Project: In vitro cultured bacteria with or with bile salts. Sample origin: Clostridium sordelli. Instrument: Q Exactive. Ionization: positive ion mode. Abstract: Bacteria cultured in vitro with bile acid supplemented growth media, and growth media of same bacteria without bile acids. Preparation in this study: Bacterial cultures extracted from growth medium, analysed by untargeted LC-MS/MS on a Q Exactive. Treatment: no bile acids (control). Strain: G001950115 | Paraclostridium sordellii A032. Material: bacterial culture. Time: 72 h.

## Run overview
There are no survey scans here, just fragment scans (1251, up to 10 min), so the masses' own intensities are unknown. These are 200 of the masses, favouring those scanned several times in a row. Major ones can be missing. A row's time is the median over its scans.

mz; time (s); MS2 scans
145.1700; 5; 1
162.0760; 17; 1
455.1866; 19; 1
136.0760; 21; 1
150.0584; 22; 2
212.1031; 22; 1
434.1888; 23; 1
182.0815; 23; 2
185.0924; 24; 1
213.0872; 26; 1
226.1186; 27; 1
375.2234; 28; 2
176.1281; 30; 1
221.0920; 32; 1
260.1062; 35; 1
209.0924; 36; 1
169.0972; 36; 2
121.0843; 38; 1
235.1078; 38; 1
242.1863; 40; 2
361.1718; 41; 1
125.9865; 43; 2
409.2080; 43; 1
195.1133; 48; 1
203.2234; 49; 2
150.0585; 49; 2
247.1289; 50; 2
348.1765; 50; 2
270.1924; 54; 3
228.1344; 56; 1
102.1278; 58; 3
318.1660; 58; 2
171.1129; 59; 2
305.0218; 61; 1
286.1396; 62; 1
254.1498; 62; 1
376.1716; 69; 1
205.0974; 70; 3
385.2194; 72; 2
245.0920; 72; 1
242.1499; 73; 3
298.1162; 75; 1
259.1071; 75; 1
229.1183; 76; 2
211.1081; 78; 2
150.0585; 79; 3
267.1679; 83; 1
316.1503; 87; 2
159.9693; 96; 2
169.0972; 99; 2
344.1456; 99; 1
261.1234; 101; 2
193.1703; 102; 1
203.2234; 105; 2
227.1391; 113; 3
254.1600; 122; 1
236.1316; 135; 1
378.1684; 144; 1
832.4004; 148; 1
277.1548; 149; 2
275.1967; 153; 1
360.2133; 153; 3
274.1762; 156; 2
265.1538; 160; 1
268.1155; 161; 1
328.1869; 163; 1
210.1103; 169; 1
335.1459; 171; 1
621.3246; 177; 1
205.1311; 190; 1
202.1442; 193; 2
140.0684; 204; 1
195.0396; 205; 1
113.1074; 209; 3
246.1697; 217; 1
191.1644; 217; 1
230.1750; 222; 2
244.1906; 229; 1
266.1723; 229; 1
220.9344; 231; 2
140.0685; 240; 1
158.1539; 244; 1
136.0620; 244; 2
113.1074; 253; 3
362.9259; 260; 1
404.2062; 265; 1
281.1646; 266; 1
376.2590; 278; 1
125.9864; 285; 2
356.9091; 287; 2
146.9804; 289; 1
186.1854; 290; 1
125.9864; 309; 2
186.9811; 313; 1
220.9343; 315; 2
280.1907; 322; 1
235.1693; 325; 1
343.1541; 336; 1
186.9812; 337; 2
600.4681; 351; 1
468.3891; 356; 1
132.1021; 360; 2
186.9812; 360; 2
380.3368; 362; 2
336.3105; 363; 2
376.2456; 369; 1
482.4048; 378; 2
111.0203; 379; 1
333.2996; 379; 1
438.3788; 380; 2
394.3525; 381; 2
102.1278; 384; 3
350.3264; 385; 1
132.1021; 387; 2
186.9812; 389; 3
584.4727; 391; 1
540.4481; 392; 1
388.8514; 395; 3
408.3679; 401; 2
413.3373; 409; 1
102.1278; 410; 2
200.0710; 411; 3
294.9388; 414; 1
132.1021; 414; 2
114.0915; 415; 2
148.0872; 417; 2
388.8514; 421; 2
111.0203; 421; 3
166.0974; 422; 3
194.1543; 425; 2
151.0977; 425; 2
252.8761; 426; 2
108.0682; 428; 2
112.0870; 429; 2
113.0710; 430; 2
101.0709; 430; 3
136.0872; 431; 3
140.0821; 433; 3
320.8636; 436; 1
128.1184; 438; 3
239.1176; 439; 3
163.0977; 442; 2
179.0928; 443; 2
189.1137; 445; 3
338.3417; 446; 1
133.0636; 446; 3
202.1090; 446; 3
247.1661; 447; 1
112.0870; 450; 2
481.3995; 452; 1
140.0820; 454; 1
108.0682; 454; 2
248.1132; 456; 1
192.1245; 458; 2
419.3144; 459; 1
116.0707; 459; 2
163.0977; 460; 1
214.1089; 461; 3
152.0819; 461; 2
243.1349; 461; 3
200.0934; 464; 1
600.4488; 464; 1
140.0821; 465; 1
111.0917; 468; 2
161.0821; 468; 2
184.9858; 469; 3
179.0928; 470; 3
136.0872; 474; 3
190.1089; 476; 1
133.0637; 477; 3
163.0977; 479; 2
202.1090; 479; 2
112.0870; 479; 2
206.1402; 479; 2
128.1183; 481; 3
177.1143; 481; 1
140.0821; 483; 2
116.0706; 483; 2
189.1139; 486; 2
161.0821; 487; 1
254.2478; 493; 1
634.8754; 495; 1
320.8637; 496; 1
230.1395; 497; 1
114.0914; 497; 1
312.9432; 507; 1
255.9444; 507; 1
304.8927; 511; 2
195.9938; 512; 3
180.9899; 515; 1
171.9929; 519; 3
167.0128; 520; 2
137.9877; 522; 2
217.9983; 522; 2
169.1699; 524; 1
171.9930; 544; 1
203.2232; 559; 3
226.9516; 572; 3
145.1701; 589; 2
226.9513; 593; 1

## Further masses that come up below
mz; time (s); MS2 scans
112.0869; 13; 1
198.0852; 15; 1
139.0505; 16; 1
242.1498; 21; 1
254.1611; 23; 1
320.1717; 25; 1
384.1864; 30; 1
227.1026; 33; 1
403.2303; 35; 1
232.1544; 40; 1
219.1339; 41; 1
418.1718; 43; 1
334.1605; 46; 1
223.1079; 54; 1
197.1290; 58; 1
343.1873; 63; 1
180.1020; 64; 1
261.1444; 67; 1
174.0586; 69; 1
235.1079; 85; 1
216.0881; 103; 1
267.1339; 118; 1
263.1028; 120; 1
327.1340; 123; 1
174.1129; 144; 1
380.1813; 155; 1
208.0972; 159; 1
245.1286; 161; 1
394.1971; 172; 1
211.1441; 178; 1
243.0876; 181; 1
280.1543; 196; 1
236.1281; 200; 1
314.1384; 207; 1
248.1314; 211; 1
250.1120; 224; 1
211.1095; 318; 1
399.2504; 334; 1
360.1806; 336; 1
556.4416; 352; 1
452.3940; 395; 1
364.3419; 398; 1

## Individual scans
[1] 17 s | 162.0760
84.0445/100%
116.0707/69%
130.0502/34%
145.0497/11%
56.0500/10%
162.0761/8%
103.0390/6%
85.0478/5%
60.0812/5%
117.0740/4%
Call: Level 2: Glutamic acid gamma methyl ester | C6H11NO4 | [M+H]+ | COC(=O)CCC(N)C(=O)O.
Assigned peaks: 56.0500 C3H6N+ (loss of C3H6O4); 84.0445 C4H6NO+ (loss of C2H6O3); 103.0390 C4H7O3+ (loss of C2H5NO); 116.0707 C5H10NO2+ (loss of CH2O2); 130.0502 C5H8NO3+ (loss of CH4O); 145.0497 C6H9O4+ (loss of NH3); 162.0761 C6H12NO4+ precursor

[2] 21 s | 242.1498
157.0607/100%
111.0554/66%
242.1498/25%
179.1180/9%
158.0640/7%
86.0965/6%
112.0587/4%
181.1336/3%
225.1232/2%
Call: [M+H]+ of C11H19N3O3, probably leuhistin, CC(C)CC(N)C(O)(Cc1c[nH]cn1)C(=O)O.
Chance of each structure for C11H19N3O3 [M+H]+: leuhistin, CC(C)CC(N)C(O)(Cc1c[nH]cn1)C(=O)O 72%; other 28%
Assigned peaks: 86.0965 C5H12N+ (*C(N)CC(C)C); 111.0554 C5H7N2O+ (loss of C6H13NO2); 157.0607 C6H9N2O3+ (*C(O)(Cc1c[nH]cn1)C(=O)O); 179.1180 C10H15N2O+ (loss of CH5NO2); 242.1498 C11H20N3O3+ precursor

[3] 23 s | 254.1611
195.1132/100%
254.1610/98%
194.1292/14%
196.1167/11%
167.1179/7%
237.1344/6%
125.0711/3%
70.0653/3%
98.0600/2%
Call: Tentatively Verpacamide A, NC(N)=NCCCC1NC(=O)C2CCCN2C1=O or a related isomer (C11H19N5O2, [M+H]+). Class: Carboxylic acids and derivatives.
Assigned peaks: 167.1179 C9H15N2O+ (loss of C2H5N3O); 194.1292 C10H16N3O+ (loss of CH4N2O); 195.1132 C10H15N2O2+ (loss of CH5N3); 237.1344 C11H17N4O2+ (loss of NH3); 254.1610 C11H20N5O2+ precursor

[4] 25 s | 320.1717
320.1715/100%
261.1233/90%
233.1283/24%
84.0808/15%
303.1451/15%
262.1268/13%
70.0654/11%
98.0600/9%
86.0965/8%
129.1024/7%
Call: Tentatively N=C(N)NCCCC1NC(=O)C(Cc2ccc(O)cc2)NC1=O or a related isomer (C15H21N5O3, [M+H]+).
Assigned peaks: 70.0654 C4H8N+; 84.0808 C5H10N+; 86.0965 C5H12N+; 98.0600 C5H8NO+; 129.1024 C6H13N2O+ (loss of C9H9N3O2); 233.1283 C13H17N2O2+ (loss of C2H5N3O); 261.1233 C14H17N2O3+ (loss of CH5N3); 303.1451 C15H19N4O3+ (loss of NH3); 320.1715 C15H22N5O3+ precursor

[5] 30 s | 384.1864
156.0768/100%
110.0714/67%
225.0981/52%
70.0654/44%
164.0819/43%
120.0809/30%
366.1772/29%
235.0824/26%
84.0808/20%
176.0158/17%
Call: Tentatively CC(C)CC(NC(=O)C(Cc1cnc[nH]1)NC(=O)C(N)CC(=O)O)C(=O)O or a related isomer (C16H25N5O6, [M+H]+).
Assigned peaks: 70.0654 C4H8N+; 84.0808 C5H10N+; 110.0714 C5H8N3+; 120.0809 C8H10N+; 156.0768 C6H10N3O2+; 164.0819 C8H10N3O+; 225.0981 C9H13N4O3+ (loss of C7H13NO3); 235.0824 C10H11N4O3+ (loss of C6H15NO3); 366.1772 C16H24N5O5+ (loss of H2O)

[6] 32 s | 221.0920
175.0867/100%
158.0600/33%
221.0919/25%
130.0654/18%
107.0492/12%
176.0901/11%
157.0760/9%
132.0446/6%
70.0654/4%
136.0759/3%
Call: [M+H]+ of C11H12N2O3; best candidate, uncertain: Oxindolylalanine, NC(CC1C(=O)Nc2ccccc21)C(=O)O.
Chance of each structure for C11H12N2O3 [M+H]+: Oxindolylalanine, NC(CC1C(=O)Nc2ccccc21)C(=O)O 63%; O=C(O)C1CC2c3ccccc3NOC2N1 4%; 2-(3-amino-2-oxo-3,4-dihydro-1H-quinolin-4-yl)acetic acid, NC1C(=O)Nc2ccccc2C1CC(=O)O 4%; O=C(O)C1CC2(O)c3ccccc3NC2N1 3%; other 26%
Assigned peaks: 70.0654 C4H8N+ (loss of C7H5NO3); 107.0492 C7H7O+ (loss of C4H6N2O2); 130.0654 C9H8N+ (loss of C2H5NO3); 132.0446 C8H6NO+ (loss of C3H7NO2); 157.0760 C10H9N2+ (loss of CH2O2 + H2O); 158.0600 C10H8NO+ (loss of CH5NO2); 175.0867 C10H11N2O+ (loss of CH2O2); 221.0919 C11H13N2O3+ precursor

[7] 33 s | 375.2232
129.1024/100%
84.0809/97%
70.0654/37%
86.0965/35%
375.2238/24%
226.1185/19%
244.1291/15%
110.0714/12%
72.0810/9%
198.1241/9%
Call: Tentatively Asp-Lys-Leu, CC(C)CC(NC(=O)C(CCCCN)NC(=O)C(N)CC(=O)O)C(=O)O or a related isomer (C16H30N4O6, [M+H]+). Class: Polypeptides.
Chance of each structure for C16H30N4O6 [M+H]+: Asp-Lys-Leu, CC(C)CC(NC(=O)C(CCCCN)NC(=O)C(N)CC(=O)O)C(=O)O 9%; Asp-Lys-Ile, CCC(C)C(NC(=O)C(CCCCN)NC(=O)C(N)CC(=O)O)C(=O)O 5%; other 86%
Assigned peaks: 70.0654 C4H8N+; 72.0810 C4H10N+; 84.0809 C5H10N+; 86.0965 C5H12N+; 110.0714 C5H8N3+; 129.1024 C6H13N2O+; 198.1241 C9H16N3O2+ (loss of C7H15NO4); 226.1185 C10H16N3O3+ (loss of C6H15NO3); 244.1291 C10H18N3O4+ (loss of C6H13NO2); 375.2238 C16H31N4O6+ precursor

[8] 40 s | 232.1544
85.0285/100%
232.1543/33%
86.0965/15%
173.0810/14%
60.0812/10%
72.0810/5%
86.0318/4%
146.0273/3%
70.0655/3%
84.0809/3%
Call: C11H21NO4, seen as [M+H]+: CAR 4:0.
Assigned peaks: 60.0812 C3H10N+ (loss of C8H12O4); 85.0285 C4H5O2+ (loss of C7H17NO2); 173.0810 C8H13O4+ (loss of C3H9N); 232.1543 C11H22NO4+ precursor

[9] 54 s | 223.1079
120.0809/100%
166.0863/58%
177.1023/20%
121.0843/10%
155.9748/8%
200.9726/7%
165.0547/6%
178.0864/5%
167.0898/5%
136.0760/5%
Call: C11H14N2O3, seen as [M+H]+. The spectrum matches Glycyl-L-phenylalanine, OC(=O)C(Cc1ccccc1)NC(=O)CN (MSI level 2). A positional isomer or stereoisomer could give the same spectrum. (Organic acids and derivatives > Carboxylic acids and derivatives).
Assigned peaks: 120.0809 C8H10N+ phenylalanine immonium; 165.0547 C9H9O3+ (loss of C2H6N2); 166.0863 C9H12NO2+ (*NC(Cc1ccccc1)C(=O)O); 177.1023 C10H13N2O+ (loss of CH2O2); 178.0864 C10H12NO2+ (loss of CH3NO)

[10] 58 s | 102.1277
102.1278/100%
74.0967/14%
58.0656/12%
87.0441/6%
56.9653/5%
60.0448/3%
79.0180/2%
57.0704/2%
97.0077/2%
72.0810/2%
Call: [M+H]+ of C6H15N; best candidate, uncertain: Triethylamine, CCN(CC)CC. Class: Organonitrogen compounds.
Chance of each structure for C6H15N [M+H]+: Triethylamine, CCN(CC)CC 60%; N,N-dimethylbutylamine, CCCCN(C)C 3%; other 37%
Assigned peaks: 57.0704 C4H9+ (loss of C2H7N); 58.0656 C3H8N+ (loss of C3H8); 72.0810 C4H10N+ (loss of C2H6); 74.0967 C4H12N+ (loss of C2H4); 102.1278 C6H16N+ precursor

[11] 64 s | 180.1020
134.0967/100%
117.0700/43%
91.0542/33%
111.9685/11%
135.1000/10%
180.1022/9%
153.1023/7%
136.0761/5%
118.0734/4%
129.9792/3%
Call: [M+H]+ of C10H13NO2, probably Homophenylalanine, NC(CCc1ccccc1)C(=O)O. Class: Carboxylic acids and derivatives.
Chance of each structure for C10H13NO2 [M+H]+: Homophenylalanine, NC(CCc1ccccc1)C(=O)O 79%; other 21%
Assigned peaks: 91.0542 C7H7+ benzyl/tropylium; 117.0700 C9H9+ (loss of CH5NO2); 134.0967 C9H12N+ (loss of CH2O2); 136.0761 C8H10NO+ (loss of C2H4O); 180.1022 C10H14NO2+ precursor

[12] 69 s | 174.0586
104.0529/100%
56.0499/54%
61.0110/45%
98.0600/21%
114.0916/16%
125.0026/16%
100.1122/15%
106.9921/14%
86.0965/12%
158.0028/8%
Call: [M+H-H2O]+ of C7H13NO3S; best candidate, uncertain: N-acetyl-dl-methionine, CSCCC(NC(C)=O)C(=O)O. Class: Carboxylic acids and derivatives.
Chance of each structure for C7H13NO3S [M+H-H2O]+: N-acetyl-dl-methionine, CSCCC(NC(C)=O)C(=O)O 53%; other 47%
Assigned peaks: 56.0499 C3H6N+ (loss of C4H6O2S); 61.0110 C2H5S+ (loss of C5H7NO2); 86.0965 C5H12N+ (loss of C2O2S); 98.0600 C5H8NO+ (loss of C2H4OS); 104.0529 C4H10NS+ (loss of C3H2O2); 114.0916 C6H12NO+ (loss of COS)

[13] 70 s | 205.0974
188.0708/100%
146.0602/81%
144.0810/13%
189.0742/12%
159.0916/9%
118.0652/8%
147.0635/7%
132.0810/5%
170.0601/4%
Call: Level 2: Tryptophan | C11H12N2O2 | [M+H]+ | NC(Cc1c[nH]c2ccccc12)C(=O)O Could also be O=C(O)CNCc1c[nH]c2ccccc12. Class: Indoles and derivatives.
Assigned peaks: 118.0652 C8H8N+ (loss of C3H5NO2); 132.0810 C9H10N+ (loss of C2H3NO2); 144.0810 C10H10N+ (loss of CH3NO2); 146.0602 C9H8NO+ (loss of C2H5NO); 159.0916 C10H11N2+ (loss of CH2O2); 170.0601 C11H8NO+ (loss of H2O + NH3); 188.0708 C11H10NO2+ (loss of NH3)

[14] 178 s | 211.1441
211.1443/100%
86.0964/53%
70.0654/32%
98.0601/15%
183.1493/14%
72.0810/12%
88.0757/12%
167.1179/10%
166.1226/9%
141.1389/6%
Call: [M+H]+ of C11H18N2O2; probably Cyclo(proline-leucine), CC(C)CC1NC(=O)C2CCCN2C1=O or a near isomer. Class: Carboxylic acids and derivatives.
Chance of each structure for C11H18N2O2 [M+H]+: Cyclo(proline-leucine), CC(C)CC1NC(=O)C2CCCN2C1=O 38%; other 62%
Assigned peaks: 70.0654 C4H8N+ (loss of C7H11NO2); 72.0810 C4H10N+ (loss of C7H9NO2); 86.0964 C5H12N+ (loss of C6H7NO2); 88.0757 C4H10NO+ (loss of C7H9NO); 98.0601 C5H8NO+ (loss of C6H11NO); 141.1389 C8H17N2+ (loss of C3H2O2); 166.1226 C10H16NO+ (loss of CH3NO); 167.1179 C9H15N2O+ (loss of C2H4O); 183.1493 C10H19N2O+ (loss of CO); 211.1443 C11H19N2O2+ precursor

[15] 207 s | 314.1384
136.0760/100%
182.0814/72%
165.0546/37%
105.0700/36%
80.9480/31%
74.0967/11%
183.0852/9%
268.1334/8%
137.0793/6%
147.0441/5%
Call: Level 3: C18H19NO4 | [M+H]+ | O=C(CCc1ccccc1)NC(Cc1ccc(O)cc1)C(=O)O or isomer.
Assigned peaks: 105.0700 C8H9+; 136.0760 C8H10NO+ (loss of C10H10O3); 147.0441 C9H7O2+ (loss of C9H13NO2); 165.0546 C9H9O3+ (loss of C9H11NO); 182.0814 C9H12NO3+ (loss of C9H8O); 268.1334 C17H18NO2+ (loss of CH2O2)

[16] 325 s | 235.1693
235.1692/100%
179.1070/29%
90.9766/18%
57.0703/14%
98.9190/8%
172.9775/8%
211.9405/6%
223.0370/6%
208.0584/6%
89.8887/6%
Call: [M+H]+ of C15H22O2, probably 3,5-Ditert-butyl-4-hydroxybenzaldehyde, CC(C)(C)c1cc(C=O)cc(C(C)(C)C)c1O.

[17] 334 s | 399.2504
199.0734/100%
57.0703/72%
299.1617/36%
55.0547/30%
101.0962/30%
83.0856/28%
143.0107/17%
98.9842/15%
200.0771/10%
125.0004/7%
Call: Tri(butoxyethyl)phosphate, CCCCOCCOP(=O)(OCCOCCCC)OCCOCCCC; C18H39O7P, [M+H]+. No standard was run. Class: Organic phosphoric acids and derivatives.
Chance of each structure for C18H39O7P [M+H]+: Tri(butoxyethyl)phosphate, CCCCOCCOP(=O)(OCCOCCCC)OCCOCCCC 96%; other 4%
Assigned peaks: 55.0547 C4H7+; 57.0703 C4H9+ (*CCCC); 83.0856 C6H11+; 98.9842 H4O4P+; 101.0962 C6H13O+ (*CCOCCCC); 125.0004 C2H6O4P+; 143.0107 C2H8O5P+; 199.0734 C6H16O5P+; 299.1617 C12H28O6P+ (*OP(=O)(OCCOCCCC)OCCOCCCC)

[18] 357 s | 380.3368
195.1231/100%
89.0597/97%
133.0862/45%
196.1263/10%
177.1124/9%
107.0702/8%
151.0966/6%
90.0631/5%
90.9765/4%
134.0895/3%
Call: Tentatively 3,6,9,12-Tetraoxatetracosan-1-ol, CCCCCCCCCCCCOCCOCCOCCOCCO or a related isomer (C20H42O5, [M+NH4]+). Class: Organooxygen compounds.
Assigned peaks: 107.0702 C4H11O3+; 151.0966 C6H15O4+; 195.1231 C8H19O5+ (loss of C12H27N)

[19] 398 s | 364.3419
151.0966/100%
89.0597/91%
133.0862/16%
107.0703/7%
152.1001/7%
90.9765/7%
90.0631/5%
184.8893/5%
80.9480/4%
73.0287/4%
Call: Tentatively 2-[2-(2-tetradecoxyethoxy)ethoxy]ethanol, CCCCCCCCCCCCCCOCCOCCOCCO or a related isomer (C20H42O4, [M+NH4]+).
Assigned peaks: 73.0287 C3H5O2+; 107.0703 C4H11O3+; 151.0966 C6H15O4+

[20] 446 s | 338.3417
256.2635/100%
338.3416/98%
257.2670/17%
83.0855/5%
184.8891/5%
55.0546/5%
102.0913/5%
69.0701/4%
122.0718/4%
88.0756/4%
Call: [M+H]+ of C22H43NO; probably N-cyclohexylhexadecanamide, CCCCCCCCCCCCCCCC(=O)NC1CCCCC1 or a near isomer.
Assigned peaks: 55.0546 C4H7+; 83.0855 C6H11+; 102.0913 C5H12NO+; 256.2635 C16H34NO+ (loss of C6H10); 338.3416 C22H44NO+ precursor

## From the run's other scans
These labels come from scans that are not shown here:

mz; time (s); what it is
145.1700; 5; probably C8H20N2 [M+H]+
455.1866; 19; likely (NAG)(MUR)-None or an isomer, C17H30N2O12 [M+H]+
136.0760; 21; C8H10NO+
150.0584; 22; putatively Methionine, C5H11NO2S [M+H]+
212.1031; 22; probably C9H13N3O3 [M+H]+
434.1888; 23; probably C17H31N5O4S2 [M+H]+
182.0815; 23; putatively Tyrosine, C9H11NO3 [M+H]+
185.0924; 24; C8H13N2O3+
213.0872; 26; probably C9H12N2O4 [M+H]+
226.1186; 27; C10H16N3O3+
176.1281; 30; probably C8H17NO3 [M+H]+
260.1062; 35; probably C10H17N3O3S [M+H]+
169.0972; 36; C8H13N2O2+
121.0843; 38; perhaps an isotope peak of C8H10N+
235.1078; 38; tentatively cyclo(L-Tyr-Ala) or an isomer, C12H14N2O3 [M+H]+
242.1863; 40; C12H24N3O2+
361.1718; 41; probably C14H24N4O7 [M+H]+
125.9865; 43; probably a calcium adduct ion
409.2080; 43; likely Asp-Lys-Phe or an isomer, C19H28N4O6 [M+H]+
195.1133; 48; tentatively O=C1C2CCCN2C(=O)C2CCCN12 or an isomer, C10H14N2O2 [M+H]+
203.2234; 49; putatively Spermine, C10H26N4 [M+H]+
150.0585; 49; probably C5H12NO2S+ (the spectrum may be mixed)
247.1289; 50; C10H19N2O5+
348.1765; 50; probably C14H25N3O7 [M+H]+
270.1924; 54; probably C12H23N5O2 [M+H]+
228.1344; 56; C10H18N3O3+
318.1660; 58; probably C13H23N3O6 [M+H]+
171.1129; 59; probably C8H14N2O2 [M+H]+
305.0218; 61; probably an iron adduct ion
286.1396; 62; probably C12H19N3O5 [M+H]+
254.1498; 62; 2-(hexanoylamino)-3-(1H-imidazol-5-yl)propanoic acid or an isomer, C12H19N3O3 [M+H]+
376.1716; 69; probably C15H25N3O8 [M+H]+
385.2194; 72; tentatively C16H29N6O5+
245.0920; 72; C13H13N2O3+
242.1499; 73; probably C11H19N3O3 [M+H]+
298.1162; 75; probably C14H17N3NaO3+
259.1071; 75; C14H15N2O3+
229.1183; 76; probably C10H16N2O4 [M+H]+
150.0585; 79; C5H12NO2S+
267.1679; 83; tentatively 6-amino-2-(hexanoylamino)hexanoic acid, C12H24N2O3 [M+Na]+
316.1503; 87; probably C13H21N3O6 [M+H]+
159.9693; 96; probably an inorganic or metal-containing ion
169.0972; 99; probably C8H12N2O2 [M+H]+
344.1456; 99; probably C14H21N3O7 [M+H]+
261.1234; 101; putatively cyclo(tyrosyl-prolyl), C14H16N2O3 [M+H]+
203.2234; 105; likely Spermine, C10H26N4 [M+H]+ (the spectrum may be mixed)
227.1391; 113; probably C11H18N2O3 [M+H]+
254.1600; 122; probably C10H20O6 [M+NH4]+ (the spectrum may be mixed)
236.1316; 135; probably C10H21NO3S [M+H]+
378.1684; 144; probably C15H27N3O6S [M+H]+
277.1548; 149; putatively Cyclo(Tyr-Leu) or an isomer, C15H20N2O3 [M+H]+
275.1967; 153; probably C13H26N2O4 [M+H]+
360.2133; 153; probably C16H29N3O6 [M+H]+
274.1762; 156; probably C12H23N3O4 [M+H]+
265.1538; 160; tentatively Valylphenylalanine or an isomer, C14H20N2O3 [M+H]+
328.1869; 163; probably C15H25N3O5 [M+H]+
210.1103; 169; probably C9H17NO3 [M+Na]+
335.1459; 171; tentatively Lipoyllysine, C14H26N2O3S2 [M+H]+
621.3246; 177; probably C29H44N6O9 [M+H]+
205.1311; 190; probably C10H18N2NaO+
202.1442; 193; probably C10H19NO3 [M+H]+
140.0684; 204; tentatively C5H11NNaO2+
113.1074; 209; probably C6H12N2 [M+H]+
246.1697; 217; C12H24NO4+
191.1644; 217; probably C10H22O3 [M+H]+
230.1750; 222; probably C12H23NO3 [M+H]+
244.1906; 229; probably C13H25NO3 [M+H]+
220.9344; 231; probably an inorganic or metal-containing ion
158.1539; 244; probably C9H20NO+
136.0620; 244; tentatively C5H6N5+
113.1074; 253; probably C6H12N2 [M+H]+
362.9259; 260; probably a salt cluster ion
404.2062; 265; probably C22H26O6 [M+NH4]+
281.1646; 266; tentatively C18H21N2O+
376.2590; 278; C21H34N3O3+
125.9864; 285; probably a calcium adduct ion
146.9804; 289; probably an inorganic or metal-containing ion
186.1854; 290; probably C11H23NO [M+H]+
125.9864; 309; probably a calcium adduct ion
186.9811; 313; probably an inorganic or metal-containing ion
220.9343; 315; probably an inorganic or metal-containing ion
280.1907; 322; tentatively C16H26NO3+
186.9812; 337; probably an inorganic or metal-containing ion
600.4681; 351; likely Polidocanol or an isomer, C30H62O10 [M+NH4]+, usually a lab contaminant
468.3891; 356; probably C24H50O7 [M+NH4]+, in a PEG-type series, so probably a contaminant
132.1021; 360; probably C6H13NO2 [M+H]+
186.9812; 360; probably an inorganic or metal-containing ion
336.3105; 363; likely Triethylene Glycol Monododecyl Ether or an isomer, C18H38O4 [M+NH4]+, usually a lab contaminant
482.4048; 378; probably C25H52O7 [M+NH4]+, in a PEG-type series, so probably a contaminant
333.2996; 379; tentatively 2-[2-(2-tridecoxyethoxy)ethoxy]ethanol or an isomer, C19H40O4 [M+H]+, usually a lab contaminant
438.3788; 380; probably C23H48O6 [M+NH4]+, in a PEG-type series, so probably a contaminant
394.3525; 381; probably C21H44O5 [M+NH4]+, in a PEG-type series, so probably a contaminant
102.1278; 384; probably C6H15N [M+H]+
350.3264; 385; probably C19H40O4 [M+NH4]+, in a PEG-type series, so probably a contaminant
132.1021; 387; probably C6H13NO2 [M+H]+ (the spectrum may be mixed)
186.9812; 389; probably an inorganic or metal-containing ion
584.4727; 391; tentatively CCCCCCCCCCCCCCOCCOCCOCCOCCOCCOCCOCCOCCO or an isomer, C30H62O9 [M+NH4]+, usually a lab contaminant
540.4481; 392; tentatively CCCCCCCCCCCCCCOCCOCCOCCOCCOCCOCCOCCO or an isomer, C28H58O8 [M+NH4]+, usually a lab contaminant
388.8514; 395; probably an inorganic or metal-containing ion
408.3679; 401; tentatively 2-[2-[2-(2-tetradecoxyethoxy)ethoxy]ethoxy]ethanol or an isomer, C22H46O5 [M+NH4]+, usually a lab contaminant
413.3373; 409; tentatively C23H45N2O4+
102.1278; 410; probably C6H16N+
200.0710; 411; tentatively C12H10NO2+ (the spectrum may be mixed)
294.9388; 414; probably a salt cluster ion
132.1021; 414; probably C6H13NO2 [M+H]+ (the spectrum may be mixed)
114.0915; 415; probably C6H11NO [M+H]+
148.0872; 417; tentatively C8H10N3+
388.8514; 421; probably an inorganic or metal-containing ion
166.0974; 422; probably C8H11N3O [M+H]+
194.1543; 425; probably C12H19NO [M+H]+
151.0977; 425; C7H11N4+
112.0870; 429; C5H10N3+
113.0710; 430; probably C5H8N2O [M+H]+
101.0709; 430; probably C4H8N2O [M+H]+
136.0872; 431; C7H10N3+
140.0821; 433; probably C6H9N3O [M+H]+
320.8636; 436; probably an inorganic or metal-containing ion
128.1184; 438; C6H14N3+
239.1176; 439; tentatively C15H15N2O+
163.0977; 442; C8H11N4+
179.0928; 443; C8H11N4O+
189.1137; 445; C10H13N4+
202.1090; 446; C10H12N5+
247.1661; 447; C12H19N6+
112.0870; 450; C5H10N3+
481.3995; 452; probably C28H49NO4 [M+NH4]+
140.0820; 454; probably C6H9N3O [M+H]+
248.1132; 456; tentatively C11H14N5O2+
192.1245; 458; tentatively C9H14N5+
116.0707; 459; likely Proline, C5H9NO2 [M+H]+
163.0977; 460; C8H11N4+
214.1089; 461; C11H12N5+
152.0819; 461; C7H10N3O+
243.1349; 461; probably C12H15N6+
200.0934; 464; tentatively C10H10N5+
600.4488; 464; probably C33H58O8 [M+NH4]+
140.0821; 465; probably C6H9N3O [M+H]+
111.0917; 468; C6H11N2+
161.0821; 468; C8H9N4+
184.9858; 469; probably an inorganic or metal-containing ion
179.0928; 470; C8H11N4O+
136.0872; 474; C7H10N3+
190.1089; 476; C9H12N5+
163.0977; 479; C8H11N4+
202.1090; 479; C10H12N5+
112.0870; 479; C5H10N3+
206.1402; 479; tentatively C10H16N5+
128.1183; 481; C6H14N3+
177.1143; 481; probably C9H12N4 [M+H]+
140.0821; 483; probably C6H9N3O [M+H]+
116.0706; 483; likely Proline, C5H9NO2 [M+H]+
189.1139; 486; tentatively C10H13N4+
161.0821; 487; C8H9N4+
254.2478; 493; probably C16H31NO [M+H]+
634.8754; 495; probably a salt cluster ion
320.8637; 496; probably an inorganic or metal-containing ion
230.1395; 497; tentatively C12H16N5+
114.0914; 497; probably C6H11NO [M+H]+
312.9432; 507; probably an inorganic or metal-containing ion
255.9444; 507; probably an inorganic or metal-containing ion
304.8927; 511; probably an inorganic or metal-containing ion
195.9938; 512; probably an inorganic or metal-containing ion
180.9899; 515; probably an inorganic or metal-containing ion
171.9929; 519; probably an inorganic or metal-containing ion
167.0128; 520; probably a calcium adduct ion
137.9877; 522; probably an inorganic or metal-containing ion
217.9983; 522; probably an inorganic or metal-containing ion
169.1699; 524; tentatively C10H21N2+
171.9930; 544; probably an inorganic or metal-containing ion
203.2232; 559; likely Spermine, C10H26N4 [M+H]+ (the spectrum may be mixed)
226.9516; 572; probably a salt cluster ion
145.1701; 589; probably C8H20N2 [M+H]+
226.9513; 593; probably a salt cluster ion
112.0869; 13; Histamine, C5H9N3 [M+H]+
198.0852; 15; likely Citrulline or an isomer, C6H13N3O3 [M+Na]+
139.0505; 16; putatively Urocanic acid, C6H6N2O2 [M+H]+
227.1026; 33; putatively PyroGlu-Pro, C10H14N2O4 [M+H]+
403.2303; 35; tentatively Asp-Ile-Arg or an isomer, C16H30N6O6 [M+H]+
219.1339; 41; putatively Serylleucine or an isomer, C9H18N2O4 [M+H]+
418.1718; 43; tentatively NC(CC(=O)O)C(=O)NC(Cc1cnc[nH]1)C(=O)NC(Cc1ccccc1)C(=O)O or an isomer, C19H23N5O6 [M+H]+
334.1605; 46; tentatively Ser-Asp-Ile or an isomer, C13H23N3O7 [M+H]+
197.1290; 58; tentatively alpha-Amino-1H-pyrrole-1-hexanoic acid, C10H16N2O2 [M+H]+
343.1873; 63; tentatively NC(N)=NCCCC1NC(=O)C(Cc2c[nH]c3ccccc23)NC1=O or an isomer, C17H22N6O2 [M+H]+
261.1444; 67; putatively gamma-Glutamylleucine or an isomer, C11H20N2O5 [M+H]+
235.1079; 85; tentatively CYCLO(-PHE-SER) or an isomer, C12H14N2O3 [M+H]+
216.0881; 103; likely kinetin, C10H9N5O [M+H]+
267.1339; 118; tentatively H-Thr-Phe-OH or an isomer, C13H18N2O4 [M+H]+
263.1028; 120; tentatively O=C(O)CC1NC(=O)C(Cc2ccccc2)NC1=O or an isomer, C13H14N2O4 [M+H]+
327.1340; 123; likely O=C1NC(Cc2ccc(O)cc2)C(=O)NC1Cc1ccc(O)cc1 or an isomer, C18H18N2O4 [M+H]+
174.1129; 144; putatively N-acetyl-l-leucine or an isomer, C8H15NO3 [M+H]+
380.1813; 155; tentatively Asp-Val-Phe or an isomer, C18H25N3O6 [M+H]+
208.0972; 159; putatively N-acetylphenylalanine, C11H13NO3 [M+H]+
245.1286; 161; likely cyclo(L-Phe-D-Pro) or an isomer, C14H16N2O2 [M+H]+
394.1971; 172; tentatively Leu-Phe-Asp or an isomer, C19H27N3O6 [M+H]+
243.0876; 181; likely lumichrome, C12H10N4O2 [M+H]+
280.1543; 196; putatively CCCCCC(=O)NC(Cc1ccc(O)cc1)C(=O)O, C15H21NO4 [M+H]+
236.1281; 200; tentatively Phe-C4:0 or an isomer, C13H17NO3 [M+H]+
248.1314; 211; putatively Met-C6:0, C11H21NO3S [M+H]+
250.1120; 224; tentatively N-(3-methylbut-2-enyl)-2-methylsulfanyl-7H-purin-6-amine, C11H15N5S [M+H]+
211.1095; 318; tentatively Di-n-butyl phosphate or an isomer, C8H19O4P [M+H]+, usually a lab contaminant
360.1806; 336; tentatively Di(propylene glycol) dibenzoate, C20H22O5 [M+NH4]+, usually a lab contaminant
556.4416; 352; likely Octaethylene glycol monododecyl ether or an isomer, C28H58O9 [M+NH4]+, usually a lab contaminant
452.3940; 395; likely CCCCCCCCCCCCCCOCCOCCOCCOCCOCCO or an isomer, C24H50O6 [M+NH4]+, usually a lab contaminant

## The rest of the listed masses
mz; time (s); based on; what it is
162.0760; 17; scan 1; putatively Glutamic acid gamma methyl ester, C6H11NO4 [M+H]+
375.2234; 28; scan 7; tentatively Asp-Lys-Leu or an isomer, C16H30N4O6 [M+H]+
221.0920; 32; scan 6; tentatively Oxindolylalanine, C11H12N2O3 [M+H]+
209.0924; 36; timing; probably [M+H-H2O]+ of the molecule that gives 227.1026 (putatively PyroGlu-Pro)
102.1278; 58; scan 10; tentatively Triethylamine, C6H15N [M+H]+, usually a lab contaminant
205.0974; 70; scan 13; putatively Tryptophan or an isomer, C11H12N2O2 [M+H]+
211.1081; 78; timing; probably [M+H-H2O]+ of the molecule that gives 229.1183 (C10H16N2O4)
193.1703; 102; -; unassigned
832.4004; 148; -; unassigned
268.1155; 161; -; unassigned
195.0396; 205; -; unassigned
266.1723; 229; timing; probably [M+Na]+ of the molecule that gives 244.1906 (C13H25NO3)
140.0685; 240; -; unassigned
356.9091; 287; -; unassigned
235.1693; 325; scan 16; likely 3,5-Ditert-butyl-4-hydroxybenzaldehyde, C15H22O2 [M+H]+, usually a lab contaminant
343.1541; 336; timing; probably [M+H]+ of the molecule that gives 360.1806 (tentatively Di(propylene glycol) dibenzoate), usually a lab contaminant
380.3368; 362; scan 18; tentatively 3,6,9,12-Tetraoxatetracosan-1-ol or an isomer, C20H42O5 [M+NH4]+, usually a lab contaminant
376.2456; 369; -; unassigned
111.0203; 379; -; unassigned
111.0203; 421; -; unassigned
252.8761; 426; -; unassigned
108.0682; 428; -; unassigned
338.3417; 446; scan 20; likely N-cyclohexylhexadecanamide or an isomer, C22H43NO [M+H]+, usually a lab contaminant
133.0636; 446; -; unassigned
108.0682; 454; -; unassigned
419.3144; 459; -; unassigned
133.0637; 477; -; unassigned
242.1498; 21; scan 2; likely leuhistin, C11H19N3O3 [M+H]+
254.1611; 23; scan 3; tentatively Verpacamide A or an isomer, C11H19N5O2 [M+H]+
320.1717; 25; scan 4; tentatively N=C(N)NCCCC1NC(=O)C(Cc2ccc(O)cc2)NC1=O or an isomer, C15H21N5O3 [M+H]+
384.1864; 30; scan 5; tentatively CC(C)CC(NC(=O)C(Cc1cnc[nH]1)NC(=O)C(N)CC(=O)O)C(=O)O or an isomer, C16H25N5O6 [M+H]+
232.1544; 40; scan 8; putatively CAR 4:0, C11H21NO4 [M+H]+
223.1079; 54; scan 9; putatively Glycyl-L-phenylalanine, C11H14N2O3 [M+H]+
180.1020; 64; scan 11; likely Homophenylalanine, C10H13NO2 [M+H]+
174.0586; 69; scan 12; tentatively N-acetyl-dl-methionine, C7H13NO3S [M+H-H2O]+
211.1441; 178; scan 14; likely Cyclo(proline-leucine) or an isomer, C11H18N2O2 [M+H]+
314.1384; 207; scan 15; tentatively O=C(CCc1ccccc1)NC(Cc1ccc(O)cc1)C(=O)O or an isomer, C18H19NO4 [M+H]+
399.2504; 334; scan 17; Tri(butoxyethyl)phosphate, C18H39O7P [M+H]+, usually a lab contaminant
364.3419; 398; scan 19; tentatively 2-[2-(2-tetradecoxyethoxy)ethoxy]ethanol or an isomer, C20H42O4 [M+NH4]+, usually a lab contaminant

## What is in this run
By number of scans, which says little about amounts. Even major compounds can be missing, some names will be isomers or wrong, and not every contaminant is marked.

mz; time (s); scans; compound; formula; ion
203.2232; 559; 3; likely Spermine (the spectrum may be mixed); C10H26N4; [M+H]+
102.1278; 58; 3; tentatively Triethylamine, usually a lab contaminant; C6H15N; [M+H]+
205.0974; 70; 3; putatively Tryptophan or an isomer; C11H12N2O2; [M+H]+
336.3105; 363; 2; likely Triethylene Glycol Monododecyl Ether or an isomer, usually a lab contaminant; C18H38O4; [M+NH4]+
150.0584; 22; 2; putatively Methionine; C5H11NO2S; [M+H]+
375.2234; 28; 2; tentatively Asp-Lys-Leu or an isomer; C16H30N4O6; [M+H]+
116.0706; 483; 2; likely Proline; C5H9NO2; [M+H]+
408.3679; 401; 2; tentatively 2-[2-[2-(2-tetradecoxyethoxy)ethoxy]ethoxy]ethanol or an isomer, usually a lab contaminant; C22H46O5; [M+NH4]+
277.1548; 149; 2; putatively Cyclo(Tyr-Leu) or an isomer; C15H20N2O3; [M+H]+
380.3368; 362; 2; tentatively 3,6,9,12-Tetraoxatetracosan-1-ol or an isomer, usually a lab contaminant; C20H42O5; [M+NH4]+
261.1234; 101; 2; putatively cyclo(tyrosyl-prolyl); C14H16N2O3; [M+H]+
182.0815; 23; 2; putatively Tyrosine; C9H11NO3; [M+H]+
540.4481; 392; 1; tentatively CCCCCCCCCCCCCCOCCOCCOCCOCCOCCOCCOCCO or an isomer, usually a lab contaminant; C28H58O8; [M+NH4]+
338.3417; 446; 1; likely N-cyclohexylhexadecanamide or an isomer, usually a lab contaminant; C22H43NO; [M+H]+
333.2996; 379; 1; tentatively 2-[2-(2-tridecoxyethoxy)ethoxy]ethanol or an isomer, usually a lab contaminant; C19H40O4; [M+H]+
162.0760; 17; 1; putatively Glutamic acid gamma methyl ester; C6H11NO4; [M+H]+
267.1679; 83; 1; tentatively 6-amino-2-(hexanoylamino)hexanoic acid; C12H24N2O3; [M+Na]+
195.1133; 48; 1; tentatively O=C1C2CCCN2C(=O)C2CCCN12 or an isomer; C10H14N2O2; [M+H]+
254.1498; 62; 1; 2-(hexanoylamino)-3-(1H-imidazol-5-yl)propanoic acid or an isomer; C12H19N3O3; [M+H]+
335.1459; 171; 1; tentatively Lipoyllysine; C14H26N2O3S2; [M+H]+
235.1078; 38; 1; tentatively cyclo(L-Tyr-Ala) or an isomer; C12H14N2O3; [M+H]+
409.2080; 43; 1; likely Asp-Lys-Phe or an isomer; C19H28N4O6; [M+H]+
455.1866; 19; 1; likely (NAG)(MUR)-None or an isomer; C17H30N2O12; [M+H]+
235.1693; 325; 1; likely 3,5-Ditert-butyl-4-hydroxybenzaldehyde, usually a lab contaminant; C15H22O2; [M+H]+
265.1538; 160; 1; tentatively Valylphenylalanine or an isomer; C14H20N2O3; [M+H]+
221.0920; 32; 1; tentatively Oxindolylalanine; C11H12N2O3; [M+H]+
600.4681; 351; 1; likely Polidocanol or an isomer, usually a lab contaminant; C30H62O10; [M+NH4]+
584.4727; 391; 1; tentatively CCCCCCCCCCCCCCOCCOCCOCCOCCOCCOCCOCCOCCO or an isomer, usually a lab contaminant; C30H62O9; [M+NH4]+
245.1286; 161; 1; likely cyclo(L-Phe-D-Pro) or an isomer; C14H16N2O2; [M+H]+
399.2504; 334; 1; Tri(butoxyethyl)phosphate, usually a lab contaminant; C18H39O7P; [M+H]+
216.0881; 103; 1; likely kinetin; C10H9N5O; [M+H]+
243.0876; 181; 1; likely lumichrome; C12H10N4O2; [M+H]+
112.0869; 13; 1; Histamine; C5H9N3; [M+H]+
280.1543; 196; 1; putatively CCCCCC(=O)NC(Cc1ccc(O)cc1)C(=O)O; C15H21NO4; [M+H]+
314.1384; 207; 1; tentatively O=C(CCc1ccccc1)NC(Cc1ccc(O)cc1)C(=O)O or an isomer; C18H19NO4; [M+H]+
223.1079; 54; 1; putatively Glycyl-L-phenylalanine; C11H14N2O3; [M+H]+
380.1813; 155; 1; tentatively Asp-Val-Phe or an isomer; C18H25N3O6; [M+H]+
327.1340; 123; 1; likely O=C1NC(Cc2ccc(O)cc2)C(=O)NC1Cc1ccc(O)cc1 or an isomer; C18H18N2O4; [M+H]+
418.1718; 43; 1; tentatively NC(CC(=O)O)C(=O)NC(Cc1cnc[nH]1)C(=O)NC(Cc1ccccc1)C(=O)O or an isomer; C19H23N5O6; [M+H]+
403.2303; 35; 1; tentatively Asp-Ile-Arg or an isomer; C16H30N6O6; [M+H]+
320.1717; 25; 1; tentatively N=C(N)NCCCC1NC(=O)C(Cc2ccc(O)cc2)NC1=O or an isomer; C15H21N5O3; [M+H]+
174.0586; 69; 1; tentatively N-acetyl-dl-methionine; C7H13NO3S; [M+H-H2O]+
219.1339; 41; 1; putatively Serylleucine or an isomer; C9H18N2O4; [M+H]+
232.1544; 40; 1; putatively CAR 4:0; C11H21NO4; [M+H]+
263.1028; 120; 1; tentatively O=C(O)CC1NC(=O)C(Cc2ccccc2)NC1=O or an isomer; C13H14N2O4; [M+H]+
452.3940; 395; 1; likely CCCCCCCCCCCCCCOCCOCCOCCOCCOCCO or an isomer, usually a lab contaminant; C24H50O6; [M+NH4]+
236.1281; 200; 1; tentatively Phe-C4:0 or an isomer; C13H17NO3; [M+H]+
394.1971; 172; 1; tentatively Leu-Phe-Asp or an isomer; C19H27N3O6; [M+H]+
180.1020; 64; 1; likely Homophenylalanine; C10H13NO2; [M+H]+
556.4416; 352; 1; likely Octaethylene glycol monododecyl ether or an isomer, usually a lab contaminant; C28H58O9; [M+NH4]+
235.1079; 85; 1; tentatively CYCLO(-PHE-SER) or an isomer; C12H14N2O3; [M+H]+
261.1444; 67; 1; putatively gamma-Glutamylleucine or an isomer; C11H20N2O5; [M+H]+
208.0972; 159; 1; putatively N-acetylphenylalanine; C11H13NO3; [M+H]+
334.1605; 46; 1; tentatively Ser-Asp-Ile or an isomer; C13H23N3O7; [M+H]+
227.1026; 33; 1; putatively PyroGlu-Pro; C10H14N2O4; [M+H]+
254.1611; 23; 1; tentatively Verpacamide A or an isomer; C11H19N5O2; [M+H]+
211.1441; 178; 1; likely Cyclo(proline-leucine) or an isomer; C11H18N2O2; [M+H]+
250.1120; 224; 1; tentatively N-(3-methylbut-2-enyl)-2-methylsulfanyl-7H-purin-6-amine; C11H15N5S; [M+H]+
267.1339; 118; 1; tentatively H-Thr-Phe-OH or an isomer; C13H18N2O4; [M+H]+
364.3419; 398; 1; tentatively 2-[2-(2-tetradecoxyethoxy)ethoxy]ethanol or an isomer, usually a lab contaminant; C20H42O4; [M+NH4]+
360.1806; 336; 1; tentatively Di(propylene glycol) dibenzoate, usually a lab contaminant; C20H22O5; [M+NH4]+
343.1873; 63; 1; tentatively NC(N)=NCCCC1NC(=O)C(Cc2c[nH]c3ccccc23)NC1=O or an isomer; C17H22N6O2; [M+H]+
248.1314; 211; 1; putatively Met-C6:0; C11H21NO3S; [M+H]+
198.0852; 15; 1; likely Citrulline or an isomer; C6H13N3O3; [M+Na]+
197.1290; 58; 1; tentatively alpha-Amino-1H-pyrrole-1-hexanoic acid; C10H16N2O2; [M+H]+
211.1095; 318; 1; tentatively Di-n-butyl phosphate or an isomer, usually a lab contaminant; C8H19O4P; [M+H]+
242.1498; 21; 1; likely leuhistin; C11H19N3O3; [M+H]+
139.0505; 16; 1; putatively Urocanic acid; C6H6N2O2; [M+H]+
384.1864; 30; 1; tentatively CC(C)CC(NC(=O)C(Cc1cnc[nH]1)NC(=O)C(N)CC(=O)O)C(=O)O or an isomer; C16H25N5O6; [M+H]+
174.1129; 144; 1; putatively N-acetyl-l-leucine or an isomer; C8H15NO3; [M+H]+